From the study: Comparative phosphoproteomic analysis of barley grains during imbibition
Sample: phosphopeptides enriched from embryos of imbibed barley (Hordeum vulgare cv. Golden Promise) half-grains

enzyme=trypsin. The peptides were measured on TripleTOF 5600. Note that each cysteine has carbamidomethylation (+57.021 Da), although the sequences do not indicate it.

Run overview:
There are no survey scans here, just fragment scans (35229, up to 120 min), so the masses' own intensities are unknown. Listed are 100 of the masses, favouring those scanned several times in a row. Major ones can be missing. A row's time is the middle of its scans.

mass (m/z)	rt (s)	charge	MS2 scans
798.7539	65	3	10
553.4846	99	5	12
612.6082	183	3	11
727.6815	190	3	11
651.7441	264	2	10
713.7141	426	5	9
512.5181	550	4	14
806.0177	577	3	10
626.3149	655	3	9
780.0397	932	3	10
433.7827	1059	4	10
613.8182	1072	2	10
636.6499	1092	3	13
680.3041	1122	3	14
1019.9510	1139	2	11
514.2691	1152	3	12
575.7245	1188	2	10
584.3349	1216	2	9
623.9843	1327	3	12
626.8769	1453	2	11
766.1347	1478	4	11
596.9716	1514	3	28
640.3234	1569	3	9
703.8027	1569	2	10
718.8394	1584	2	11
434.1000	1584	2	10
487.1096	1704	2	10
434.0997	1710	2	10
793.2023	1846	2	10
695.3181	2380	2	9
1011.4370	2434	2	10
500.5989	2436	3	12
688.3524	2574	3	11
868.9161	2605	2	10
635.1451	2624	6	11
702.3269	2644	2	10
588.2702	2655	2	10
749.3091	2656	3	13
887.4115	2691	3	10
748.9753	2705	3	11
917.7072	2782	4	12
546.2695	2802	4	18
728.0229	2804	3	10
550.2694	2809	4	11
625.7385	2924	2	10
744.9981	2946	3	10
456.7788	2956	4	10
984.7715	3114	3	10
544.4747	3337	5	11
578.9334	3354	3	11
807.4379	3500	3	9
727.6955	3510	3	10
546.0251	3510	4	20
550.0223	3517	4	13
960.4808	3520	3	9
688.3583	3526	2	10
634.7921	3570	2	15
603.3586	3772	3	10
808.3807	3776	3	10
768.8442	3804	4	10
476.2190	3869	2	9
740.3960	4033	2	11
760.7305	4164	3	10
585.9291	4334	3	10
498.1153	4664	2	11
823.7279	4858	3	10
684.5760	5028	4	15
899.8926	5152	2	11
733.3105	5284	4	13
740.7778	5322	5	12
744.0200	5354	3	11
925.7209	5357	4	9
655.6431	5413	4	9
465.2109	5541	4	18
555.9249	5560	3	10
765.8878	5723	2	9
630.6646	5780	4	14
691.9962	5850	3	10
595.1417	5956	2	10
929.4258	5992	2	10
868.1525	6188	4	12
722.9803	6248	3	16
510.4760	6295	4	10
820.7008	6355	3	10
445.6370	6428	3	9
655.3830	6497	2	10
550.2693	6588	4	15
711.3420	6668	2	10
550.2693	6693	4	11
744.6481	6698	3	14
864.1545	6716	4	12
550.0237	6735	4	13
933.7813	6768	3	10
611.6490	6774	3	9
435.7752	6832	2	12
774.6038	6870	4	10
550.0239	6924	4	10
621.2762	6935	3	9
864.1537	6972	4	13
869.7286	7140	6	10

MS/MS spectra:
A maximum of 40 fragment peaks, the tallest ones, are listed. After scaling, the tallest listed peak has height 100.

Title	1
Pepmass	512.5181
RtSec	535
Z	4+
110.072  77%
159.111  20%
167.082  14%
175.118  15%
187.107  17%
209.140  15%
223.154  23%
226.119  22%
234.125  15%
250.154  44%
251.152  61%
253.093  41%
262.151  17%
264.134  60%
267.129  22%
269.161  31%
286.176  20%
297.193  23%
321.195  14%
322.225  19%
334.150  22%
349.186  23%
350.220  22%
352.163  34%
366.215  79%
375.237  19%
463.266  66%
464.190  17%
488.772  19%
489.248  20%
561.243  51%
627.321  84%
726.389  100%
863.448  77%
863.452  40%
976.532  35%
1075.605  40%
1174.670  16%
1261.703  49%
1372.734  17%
Hits:
- KAS(ph)PPPQSVVLHVDHLSR (99%)
Ions assigned: 175.12 -> y1, 262.15 -> y2, 375.24 -> y3, 627.32 -> y5, 726.39 -> y6, 863.45 -> y7, 976.53 -> y8, 488.77 -> y8(2+), 1075.61 -> y9, 1174.67 -> y10, 1261.70 -> y11, 464.19 -> b4, 561.24 -> b5, 1372.73 -> y12-NH3, 269.16 -> b3-H3PO4, 366.22 -> b4-H3PO4, 463.27 -> b5-H3PO4, 159.11 -> int(SV-CO), 187.11 -> int(SV), 223.15 -> int(LH-CO), 226.12 -> int(PQ), 251.15 -> int(LH), 253.09 -> int(DH), 286.18 -> int(SVV), 350.22 -> int(VLH), 352.16 -> int(HVD), 110.07 -> H immonium

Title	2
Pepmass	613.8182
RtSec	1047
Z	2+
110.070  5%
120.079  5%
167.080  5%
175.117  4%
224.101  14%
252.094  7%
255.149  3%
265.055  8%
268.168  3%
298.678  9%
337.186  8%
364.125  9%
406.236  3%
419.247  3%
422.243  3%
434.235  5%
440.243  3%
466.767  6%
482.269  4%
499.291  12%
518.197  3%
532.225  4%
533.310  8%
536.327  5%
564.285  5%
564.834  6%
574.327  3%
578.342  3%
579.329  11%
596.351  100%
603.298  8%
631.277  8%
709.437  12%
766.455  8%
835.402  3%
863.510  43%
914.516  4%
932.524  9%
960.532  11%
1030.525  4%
Hits:
- VPS(ph)PGLPPVGAR (99%)
Ions assigned: 175.12 -> y1, 499.29 -> y5, 596.35 -> y6, 298.68 -> y6(2+), 709.44 -> y7, 766.46 -> y8, 863.51 -> y9, 1030.53 -> y10, 564.29 -> y11(2+), 364.13 -> b3, 518.20 -> b5, 631.28 -> b6, 482.27 -> y5-NH3, 579.33 -> y6-NH3, 932.52 -> y10-H3PO4, 466.77 -> y10-H3PO4(2+), 533.31 -> b6-H3PO4, 564.83 -> precursor-H3PO4(2+), 265.06 -> int(PS(ph))

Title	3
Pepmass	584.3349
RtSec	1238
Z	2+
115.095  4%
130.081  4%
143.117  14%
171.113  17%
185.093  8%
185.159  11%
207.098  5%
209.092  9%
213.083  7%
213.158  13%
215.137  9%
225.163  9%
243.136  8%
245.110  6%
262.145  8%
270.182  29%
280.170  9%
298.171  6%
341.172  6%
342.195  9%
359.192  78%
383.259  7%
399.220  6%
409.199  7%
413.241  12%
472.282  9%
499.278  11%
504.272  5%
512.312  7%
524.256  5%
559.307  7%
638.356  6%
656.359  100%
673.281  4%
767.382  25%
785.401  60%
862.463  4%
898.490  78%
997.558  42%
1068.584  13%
Hits:
- VAVIEPSLPDK (99%)
Ions assigned: 262.15 -> y2, 359.19 -> y3, 472.28 -> y4, 559.31 -> y5, 656.36 -> y6, 785.40 -> y7, 898.49 -> y8, 997.56 -> y9, 499.28 -> y9(2+), 1068.58 -> y10, 171.11 -> b2, 270.18 -> b3, 383.26 -> b4, 512.31 -> b5, 245.11 -> y2-NH3, 638.36 -> y6-H2O, 767.38 -> y7-H2O, 143.12 -> a2, 185.09 -> int(PS), 213.16 -> int(VI), 215.14 -> int(IE-CO), 243.14 -> int(IE), 413.24 -> int(AVIE)

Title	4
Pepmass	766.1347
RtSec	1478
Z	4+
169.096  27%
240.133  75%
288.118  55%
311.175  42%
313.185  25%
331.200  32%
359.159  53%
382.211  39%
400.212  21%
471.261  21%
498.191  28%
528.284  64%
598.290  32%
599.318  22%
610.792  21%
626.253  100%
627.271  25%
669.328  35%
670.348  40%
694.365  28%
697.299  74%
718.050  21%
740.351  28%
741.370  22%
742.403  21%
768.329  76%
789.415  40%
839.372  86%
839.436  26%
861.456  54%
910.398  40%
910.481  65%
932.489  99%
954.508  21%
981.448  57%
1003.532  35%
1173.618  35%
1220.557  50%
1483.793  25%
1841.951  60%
Hits:
- TADAPAAAAVAPPAREPAAAAPAAAAAAAGAS(ph)PSK (95%)
- TADAPAAAAVAPPAREPAAAAPAAAAAAAGASPS(ph)K (5%)
Ions assigned, taking the likeliest candidate: 331.20 -> y3, 498.19 -> y4, 626.25 -> y6, 697.30 -> y7, 768.33 -> y8, 839.37 -> y9, 910.40 -> y10, 981.45 -> y11, 1220.56 -> y14, 610.79 -> y14(2+), 288.12 -> b3, 359.16 -> b4, 598.29 -> b7, 669.33 -> b8, 740.35 -> b9, 839.44 -> b10, 910.48 -> b11, 1841.95 -> b21, 313.19 -> y3-H2O, 400.21 -> y4-H3PO4, 471.26 -> y5-H3PO4, 528.28 -> y6-H3PO4, 599.32 -> y7-H3PO4, 670.35 -> y8-H3PO4, 954.51 -> y12-H3PO4, 169.10 -> int(AP), 311.18 -> int(APAA), 382.21 -> int(PAAAA)

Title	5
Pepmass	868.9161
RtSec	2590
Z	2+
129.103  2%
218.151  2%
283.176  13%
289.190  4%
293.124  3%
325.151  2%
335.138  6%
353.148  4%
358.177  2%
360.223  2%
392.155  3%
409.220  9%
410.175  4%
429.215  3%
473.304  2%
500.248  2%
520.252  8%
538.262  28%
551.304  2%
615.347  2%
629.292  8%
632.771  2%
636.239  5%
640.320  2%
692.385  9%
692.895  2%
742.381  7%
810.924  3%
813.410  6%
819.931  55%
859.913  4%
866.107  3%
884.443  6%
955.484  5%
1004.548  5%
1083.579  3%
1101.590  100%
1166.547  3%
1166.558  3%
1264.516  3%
Hits:
- (ac)-M(ox)SGSAGSPPYAAELAAAK (90%)
Ions assigned: 218.15 -> y2, 289.19 -> y3, 360.22 -> y4, 473.30 -> y5, 1004.55 -> y10, 1101.59 -> y11, 551.30 -> y11(2+), 636.24 -> b7, 1264.52 -> b13, 129.10 -> y1-H2O, 1083.58 -> y11-H2O, 859.91 -> precursor-H2O(2+), 358.18 -> int(PPY), 429.22 -> int(PPYA), 629.29 -> int(PPYAAE)

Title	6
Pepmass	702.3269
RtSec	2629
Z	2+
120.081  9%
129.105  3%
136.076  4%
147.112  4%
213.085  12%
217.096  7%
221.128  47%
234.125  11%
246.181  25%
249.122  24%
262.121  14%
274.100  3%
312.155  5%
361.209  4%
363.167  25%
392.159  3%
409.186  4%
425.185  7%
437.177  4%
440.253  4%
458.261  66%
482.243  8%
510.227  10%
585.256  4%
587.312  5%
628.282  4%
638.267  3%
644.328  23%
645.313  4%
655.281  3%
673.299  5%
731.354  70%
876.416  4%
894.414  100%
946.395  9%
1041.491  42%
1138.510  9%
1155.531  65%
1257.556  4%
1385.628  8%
Hits:
- TFNFYSGEPDVK (99%)
Ions assigned: 147.11 -> y1, 246.18 -> y2, 361.21 -> y3, 458.26 -> y4, 587.31 -> y5, 644.33 -> y6, 731.35 -> y7, 894.41 -> y8, 1041.49 -> y9, 1155.53 -> y10, 249.12 -> b2, 363.17 -> b3, 510.23 -> b4, 673.30 -> b5, 946.40 -> b8, 1257.56 -> b11, 440.25 -> y4-H2O, 876.42 -> y8-H2O, 1138.51 -> y10-NH3, 655.28 -> b5-H2O, 221.13 -> a2, 482.24 -> a4, 213.09 -> int(PD), 234.13 -> int(FN-CO), 262.12 -> int(FN), 312.16 -> int(PDV), 409.19 -> int(FNF), 425.19 -> int(NFY), 120.08 -> F immonium, 136.08 -> Y immonium

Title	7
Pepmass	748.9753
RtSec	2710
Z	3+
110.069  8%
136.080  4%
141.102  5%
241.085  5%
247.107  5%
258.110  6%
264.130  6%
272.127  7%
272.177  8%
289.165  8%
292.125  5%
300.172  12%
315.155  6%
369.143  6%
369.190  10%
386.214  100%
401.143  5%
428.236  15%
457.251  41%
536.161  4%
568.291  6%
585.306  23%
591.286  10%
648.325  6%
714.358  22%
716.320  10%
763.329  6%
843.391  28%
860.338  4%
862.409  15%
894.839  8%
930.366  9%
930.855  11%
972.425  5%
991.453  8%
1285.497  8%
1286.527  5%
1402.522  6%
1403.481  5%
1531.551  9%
Hits:
- LWQYGDVES(ph)DEEEQAPGGR (99%)
Ions assigned: 289.17 -> y3, 386.21 -> y4, 457.25 -> y5, 585.31 -> y6, 714.36 -> y7, 843.39 -> y8, 972.43 -> y9, 300.17 -> b2, 428.24 -> b3, 591.29 -> b4, 648.33 -> b5, 763.33 -> b6, 862.41 -> b7, 991.45 -> b8, 1402.52 -> b11, 1531.55 -> b12, 369.19 -> y4-NH3, 568.29 -> y6-NH3, 272.18 -> a2, 716.32 -> precursor-H3PO4(3+), 258.11 -> int(EQ)

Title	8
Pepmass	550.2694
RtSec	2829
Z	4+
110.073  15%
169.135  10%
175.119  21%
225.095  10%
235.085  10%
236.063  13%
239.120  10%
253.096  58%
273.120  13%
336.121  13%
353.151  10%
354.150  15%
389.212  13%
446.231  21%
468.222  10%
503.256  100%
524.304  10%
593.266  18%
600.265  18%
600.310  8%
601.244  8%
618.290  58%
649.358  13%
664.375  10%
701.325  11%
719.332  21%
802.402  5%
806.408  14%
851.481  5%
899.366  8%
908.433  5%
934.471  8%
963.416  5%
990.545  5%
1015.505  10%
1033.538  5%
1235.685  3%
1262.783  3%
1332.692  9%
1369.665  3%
Hits:
- DHSKPVQEVLAEM(ox)TNGGVDR (60%)
- DHTKPVQQVLADM(ox)TNGGVDR as its M+1 isotope (25%)
Ions assigned, taking the likeliest candidate: 175.12 -> y1, 389.21 -> y3, 446.23 -> y4, 503.26 -> y5, 253.10 -> b2, 468.22 -> b4, 273.12 -> y2-NH3, 600.27 -> y6-NH3, 701.33 -> y7-NH3, 235.09 -> b2-H2O, 225.10 -> a2, 110.07 -> H immonium

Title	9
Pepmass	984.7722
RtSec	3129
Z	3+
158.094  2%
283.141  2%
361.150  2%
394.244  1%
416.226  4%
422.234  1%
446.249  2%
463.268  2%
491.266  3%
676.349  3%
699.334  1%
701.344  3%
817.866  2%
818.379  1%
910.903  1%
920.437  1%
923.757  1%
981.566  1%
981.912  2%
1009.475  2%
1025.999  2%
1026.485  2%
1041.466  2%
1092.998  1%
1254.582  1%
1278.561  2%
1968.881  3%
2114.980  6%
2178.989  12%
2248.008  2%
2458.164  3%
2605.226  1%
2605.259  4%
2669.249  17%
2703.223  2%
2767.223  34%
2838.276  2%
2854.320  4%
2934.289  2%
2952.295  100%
Hits:
- NAPGGPLS(ph)PGGFSVNRPGTGGM(ox)M(ox)PGMPGSR (80%)
Ions assigned: 416.23 -> y4, 701.34 -> y7, 817.87 -> y16(2+), 910.90 -> y18(2+), 1041.47 -> y21(2+), 2178.99 -> y22, 1278.56 -> y25(2+), 2767.22 -> y28, 2838.28 -> y29, 283.14 -> b3, 1009.48 -> y21-CH4SO(2+), 2114.98 -> y22-CH4SO, 2248.01 -> y23-H3PO4, 2458.16 -> y25-H3PO4, 2669.25 -> y28-H3PO4, 2703.22 -> y28-CH4SO, 676.35 -> b8-H3PO4, 158.09 -> a2, 2952.30 -> precursor

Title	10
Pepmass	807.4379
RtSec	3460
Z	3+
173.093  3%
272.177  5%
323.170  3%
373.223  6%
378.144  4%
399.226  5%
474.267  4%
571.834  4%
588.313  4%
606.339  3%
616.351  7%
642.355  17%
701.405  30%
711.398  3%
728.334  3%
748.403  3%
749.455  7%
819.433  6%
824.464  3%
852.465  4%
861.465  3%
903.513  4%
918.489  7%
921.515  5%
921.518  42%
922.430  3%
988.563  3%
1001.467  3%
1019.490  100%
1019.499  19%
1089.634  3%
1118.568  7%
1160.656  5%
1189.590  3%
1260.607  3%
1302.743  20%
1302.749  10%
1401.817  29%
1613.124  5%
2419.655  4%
Hits:
- LKLEPPAPAATAAAVPIS(ph)PATTPR (99%)
Ions assigned: 272.18 -> y2, 373.22 -> y3, 474.27 -> y4, 642.36 -> y6, 922.43 -> y8, 1019.49 -> y9, 1118.57 -> y10, 1189.59 -> y11, 749.46 -> b7, 988.56 -> b10, 1089.63 -> b11, 1160.66 -> b12, 616.35 -> b13(2+), 1302.74 -> b14, 1401.82 -> b15, 701.41 -> b15(2+), 824.46 -> y8-H3PO4, 921.52 -> y9-H3PO4, 1001.47 -> y9-H2O, 571.83 -> b12-H2O(2+), 173.09 -> int(AT), 378.14 -> int(PIS(ph))

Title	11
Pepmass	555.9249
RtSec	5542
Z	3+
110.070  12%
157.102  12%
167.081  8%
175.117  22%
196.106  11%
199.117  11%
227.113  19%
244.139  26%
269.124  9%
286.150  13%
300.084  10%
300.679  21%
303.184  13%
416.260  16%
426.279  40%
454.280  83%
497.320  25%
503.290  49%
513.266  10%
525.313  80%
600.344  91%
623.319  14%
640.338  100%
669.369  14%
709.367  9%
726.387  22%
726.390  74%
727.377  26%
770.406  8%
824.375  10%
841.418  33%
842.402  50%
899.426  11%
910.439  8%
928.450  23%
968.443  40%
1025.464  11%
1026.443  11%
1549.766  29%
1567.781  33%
Hits:
- RSPLADSDGS(ph)PSLQR (99%)
Ions assigned: 175.12 -> y1, 416.26 -> y3, 503.29 -> y4, 600.34 -> y5, 300.68 -> y5(2+), 824.38 -> y7, 1026.44 -> y9, 244.14 -> b2, 454.28 -> b4, 525.31 -> b5, 640.34 -> b6, 727.38 -> b7, 842.40 -> b8, 899.43 -> b9, 286.15 -> y2-NH3, 669.37 -> y6-H3PO4, 726.39 -> y7-H3PO4, 841.42 -> y8-H3PO4, 928.45 -> y9-H3PO4, 227.11 -> b2-NH3, 623.32 -> b6-NH3, 709.37 -> b7-H2O, 968.44 -> b10-H3PO4, 426.28 -> a4, 497.32 -> a5

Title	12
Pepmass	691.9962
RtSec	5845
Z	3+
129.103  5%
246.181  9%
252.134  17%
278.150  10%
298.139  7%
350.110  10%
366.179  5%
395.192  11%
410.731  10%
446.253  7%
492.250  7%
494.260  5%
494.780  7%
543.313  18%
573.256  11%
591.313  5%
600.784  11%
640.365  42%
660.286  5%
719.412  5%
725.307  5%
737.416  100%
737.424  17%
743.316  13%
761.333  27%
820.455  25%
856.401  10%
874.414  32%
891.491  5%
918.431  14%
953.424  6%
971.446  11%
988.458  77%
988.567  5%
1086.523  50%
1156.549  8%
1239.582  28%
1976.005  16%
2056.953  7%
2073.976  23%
Hits:
- KEEADSTINPAT(ph)PPPAEVK (99%)
Ions assigned: 246.18 -> y2, 543.31 -> y5, 640.37 -> y6, 737.42 -> y7, 918.43 -> y8, 1086.52 -> y10, 600.78 -> y11(2+), 573.26 -> b5, 660.29 -> b6, 761.33 -> b7, 874.41 -> b8, 988.46 -> b9, 1156.55 -> b11, 129.10 -> y1-H2O, 719.41 -> y7-H2O, 820.46 -> y8-H3PO4, 410.73 -> y8-H3PO4(2+), 891.49 -> y9-H3PO4, 494.78 -> y10-H3PO4(2+), 743.32 -> b7-H2O, 856.40 -> b8-H2O, 1239.58 -> b12-H3PO4, 2073.98 -> precursor, 298.14 -> int(PAE), 350.11 -> int(PAT(ph)), 395.19 -> int(PPAE), 494.26 -> int(PPAEV), 591.31 -> int(PPPAEV)

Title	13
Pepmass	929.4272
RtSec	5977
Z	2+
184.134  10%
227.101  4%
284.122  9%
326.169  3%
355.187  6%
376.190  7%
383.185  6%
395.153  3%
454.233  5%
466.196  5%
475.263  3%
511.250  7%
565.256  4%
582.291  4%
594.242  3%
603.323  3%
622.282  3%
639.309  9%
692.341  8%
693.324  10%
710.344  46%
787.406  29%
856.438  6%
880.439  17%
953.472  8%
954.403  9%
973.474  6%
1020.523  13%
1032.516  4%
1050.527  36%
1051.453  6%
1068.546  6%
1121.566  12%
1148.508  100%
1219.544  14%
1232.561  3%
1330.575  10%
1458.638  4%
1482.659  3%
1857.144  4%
Hits:
- GPEVQQAPPS(ph)PSQVSNR (99%)
Ions assigned: 376.19 -> y3, 475.26 -> y4, 603.32 -> y5, 787.41 -> y7, 954.40 -> y8, 1051.45 -> y9, 1148.51 -> y10, 1219.54 -> y11, 284.12 -> b3, 511.25 -> b5, 639.31 -> b6, 710.34 -> b7, 1482.66 -> b14, 953.47 -> y9-H3PO4, 1050.53 -> y10-H3PO4, 1121.57 -> y11-H3PO4, 1330.58 -> y12-NH3, 1458.64 -> y13-NH3, 622.28 -> b6-NH3, 692.34 -> b7-H2O, 693.32 -> b7-NH3, 973.47 -> b10-H3PO4, 880.44 -> precursor-H3PO4(2+), 227.10 -> int(PE), 326.17 -> int(PEV), 582.29 -> int(PEVQQ)

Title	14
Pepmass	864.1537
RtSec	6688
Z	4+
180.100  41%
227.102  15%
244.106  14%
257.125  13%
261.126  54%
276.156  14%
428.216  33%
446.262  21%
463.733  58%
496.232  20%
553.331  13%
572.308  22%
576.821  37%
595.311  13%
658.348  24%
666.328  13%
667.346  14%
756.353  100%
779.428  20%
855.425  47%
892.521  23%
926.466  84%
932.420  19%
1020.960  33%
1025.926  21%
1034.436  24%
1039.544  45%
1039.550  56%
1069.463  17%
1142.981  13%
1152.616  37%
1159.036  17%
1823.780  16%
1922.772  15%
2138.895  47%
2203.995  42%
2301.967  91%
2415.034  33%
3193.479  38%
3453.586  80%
Hits:
- LM(ox)PEPTAVALLYAQQQQQLM(ox)HDNMGS(ph)GIEK (90%)
Ions assigned: 276.16 -> y2, 446.26 -> y4, 1034.44 -> y17(2+), 2138.90 -> y18, 2301.97 -> y19, 2415.03 -> y20, 3193.48 -> y28, 261.13 -> b2, 756.35 -> b7, 855.43 -> b8, 926.47 -> b9, 1039.55 -> b10, 572.31 -> y6-H3PO4, 932.42 -> y9-H3PO4, 1069.46 -> y10-H3PO4, 1922.77 -> y16-NH3, 1025.93 -> y17-NH3(2+), 1020.96 -> y18-H3PO4(2+), 2204.00 -> y19-H3PO4, 1142.98 -> y19-NH3(2+), 1159.04 -> y20-H3PO4(2+), 3453.59 -> precursor, 227.10 -> int(PE), 257.13 -> int(QQ), 553.33 -> int(PTAVAL), 595.31 -> int(PEPTAV)

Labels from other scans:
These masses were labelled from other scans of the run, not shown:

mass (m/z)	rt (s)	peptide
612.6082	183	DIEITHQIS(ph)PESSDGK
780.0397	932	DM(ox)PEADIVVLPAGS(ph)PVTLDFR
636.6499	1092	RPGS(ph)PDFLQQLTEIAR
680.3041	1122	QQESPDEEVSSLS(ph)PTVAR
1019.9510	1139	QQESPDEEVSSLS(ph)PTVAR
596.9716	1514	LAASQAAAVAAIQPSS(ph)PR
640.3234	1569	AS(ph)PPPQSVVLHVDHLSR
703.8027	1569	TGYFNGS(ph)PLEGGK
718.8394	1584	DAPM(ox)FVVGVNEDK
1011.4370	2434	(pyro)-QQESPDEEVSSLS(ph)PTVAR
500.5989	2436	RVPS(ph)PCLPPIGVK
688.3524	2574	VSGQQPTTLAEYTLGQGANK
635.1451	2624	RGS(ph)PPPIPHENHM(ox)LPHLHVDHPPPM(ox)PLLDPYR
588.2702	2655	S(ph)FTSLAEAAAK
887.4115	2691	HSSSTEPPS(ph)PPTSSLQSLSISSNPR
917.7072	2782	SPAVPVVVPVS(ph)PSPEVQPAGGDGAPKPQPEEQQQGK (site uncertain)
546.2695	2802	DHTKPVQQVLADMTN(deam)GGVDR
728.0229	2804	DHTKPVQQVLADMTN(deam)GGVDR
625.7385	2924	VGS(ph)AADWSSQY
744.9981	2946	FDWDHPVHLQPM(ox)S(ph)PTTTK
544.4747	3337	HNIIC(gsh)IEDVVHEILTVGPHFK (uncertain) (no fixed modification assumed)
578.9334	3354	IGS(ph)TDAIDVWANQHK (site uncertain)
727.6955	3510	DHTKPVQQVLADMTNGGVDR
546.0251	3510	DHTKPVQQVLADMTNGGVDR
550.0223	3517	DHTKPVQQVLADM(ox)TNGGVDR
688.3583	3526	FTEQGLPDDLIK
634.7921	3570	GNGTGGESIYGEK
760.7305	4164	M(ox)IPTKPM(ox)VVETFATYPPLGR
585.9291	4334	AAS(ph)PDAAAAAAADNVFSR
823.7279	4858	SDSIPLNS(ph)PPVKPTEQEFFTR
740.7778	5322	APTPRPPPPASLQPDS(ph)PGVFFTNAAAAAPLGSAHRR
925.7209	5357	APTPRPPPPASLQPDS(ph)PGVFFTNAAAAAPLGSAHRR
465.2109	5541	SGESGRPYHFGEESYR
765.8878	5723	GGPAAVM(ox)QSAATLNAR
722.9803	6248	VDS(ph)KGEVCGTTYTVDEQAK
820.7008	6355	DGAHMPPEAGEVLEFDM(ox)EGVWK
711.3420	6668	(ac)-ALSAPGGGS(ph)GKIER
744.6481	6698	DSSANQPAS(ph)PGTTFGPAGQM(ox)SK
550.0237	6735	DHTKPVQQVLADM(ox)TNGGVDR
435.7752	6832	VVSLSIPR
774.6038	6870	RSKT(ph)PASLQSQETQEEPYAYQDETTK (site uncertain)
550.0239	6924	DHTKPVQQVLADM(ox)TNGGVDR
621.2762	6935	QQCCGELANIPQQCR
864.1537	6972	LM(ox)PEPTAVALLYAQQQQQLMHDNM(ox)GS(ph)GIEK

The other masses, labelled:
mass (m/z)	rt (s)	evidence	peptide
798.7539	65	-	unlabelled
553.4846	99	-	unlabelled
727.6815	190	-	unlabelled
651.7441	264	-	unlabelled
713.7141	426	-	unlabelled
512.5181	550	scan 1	KAS(ph)PPPQSVVLHVDHLSR
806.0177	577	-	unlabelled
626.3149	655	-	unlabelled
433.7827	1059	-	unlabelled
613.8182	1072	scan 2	VPS(ph)PGLPPVGAR
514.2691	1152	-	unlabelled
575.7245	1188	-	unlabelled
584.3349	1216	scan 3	VAVIEPSLPDK
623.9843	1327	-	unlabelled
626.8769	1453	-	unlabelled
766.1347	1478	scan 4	TADAPAAAAVAPPAREPAAAAPAAAAAAAGAS(ph)PSK (site uncertain)
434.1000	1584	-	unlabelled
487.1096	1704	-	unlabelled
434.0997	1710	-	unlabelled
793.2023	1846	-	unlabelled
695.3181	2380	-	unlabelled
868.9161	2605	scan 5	(ac)-M(ox)SGSAGSPPYAAELAAAK
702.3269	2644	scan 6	TFNFYSGEPDVK
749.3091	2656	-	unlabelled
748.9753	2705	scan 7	LWQYGDVES(ph)DEEEQAPGGR
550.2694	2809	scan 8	DHSKPVQEVLAEM(ox)TNGGVDR (uncertain)
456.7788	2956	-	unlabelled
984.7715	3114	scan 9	NAPGGPLS(ph)PGGFSVNRPGTGGM(ox)M(ox)PGMPGSR (uncertain)
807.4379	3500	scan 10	LKLEPPAPAATAAAVPIS(ph)PATTPR
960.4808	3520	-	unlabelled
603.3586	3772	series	probably a PEG-type polymer or detergent, in a series 44.026 Da apart in neutral mass
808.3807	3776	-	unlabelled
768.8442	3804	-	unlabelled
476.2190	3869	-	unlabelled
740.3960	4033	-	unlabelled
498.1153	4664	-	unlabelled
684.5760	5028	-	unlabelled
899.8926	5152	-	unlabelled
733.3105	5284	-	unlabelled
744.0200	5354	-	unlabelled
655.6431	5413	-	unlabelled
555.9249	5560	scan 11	RSPLADSDGS(ph)PSLQR
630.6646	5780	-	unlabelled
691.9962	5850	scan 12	KEEADSTINPAT(ph)PPPAEVK
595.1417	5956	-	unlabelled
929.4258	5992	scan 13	GPEVQQAPPS(ph)PSQVSNR
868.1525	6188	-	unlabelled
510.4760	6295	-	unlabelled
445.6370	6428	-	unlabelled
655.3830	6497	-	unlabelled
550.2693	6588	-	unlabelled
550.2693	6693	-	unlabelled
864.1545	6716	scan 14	LM(ox)PEPTAVALLYAQQQQQLM(ox)HDNMGS(ph)GIEK
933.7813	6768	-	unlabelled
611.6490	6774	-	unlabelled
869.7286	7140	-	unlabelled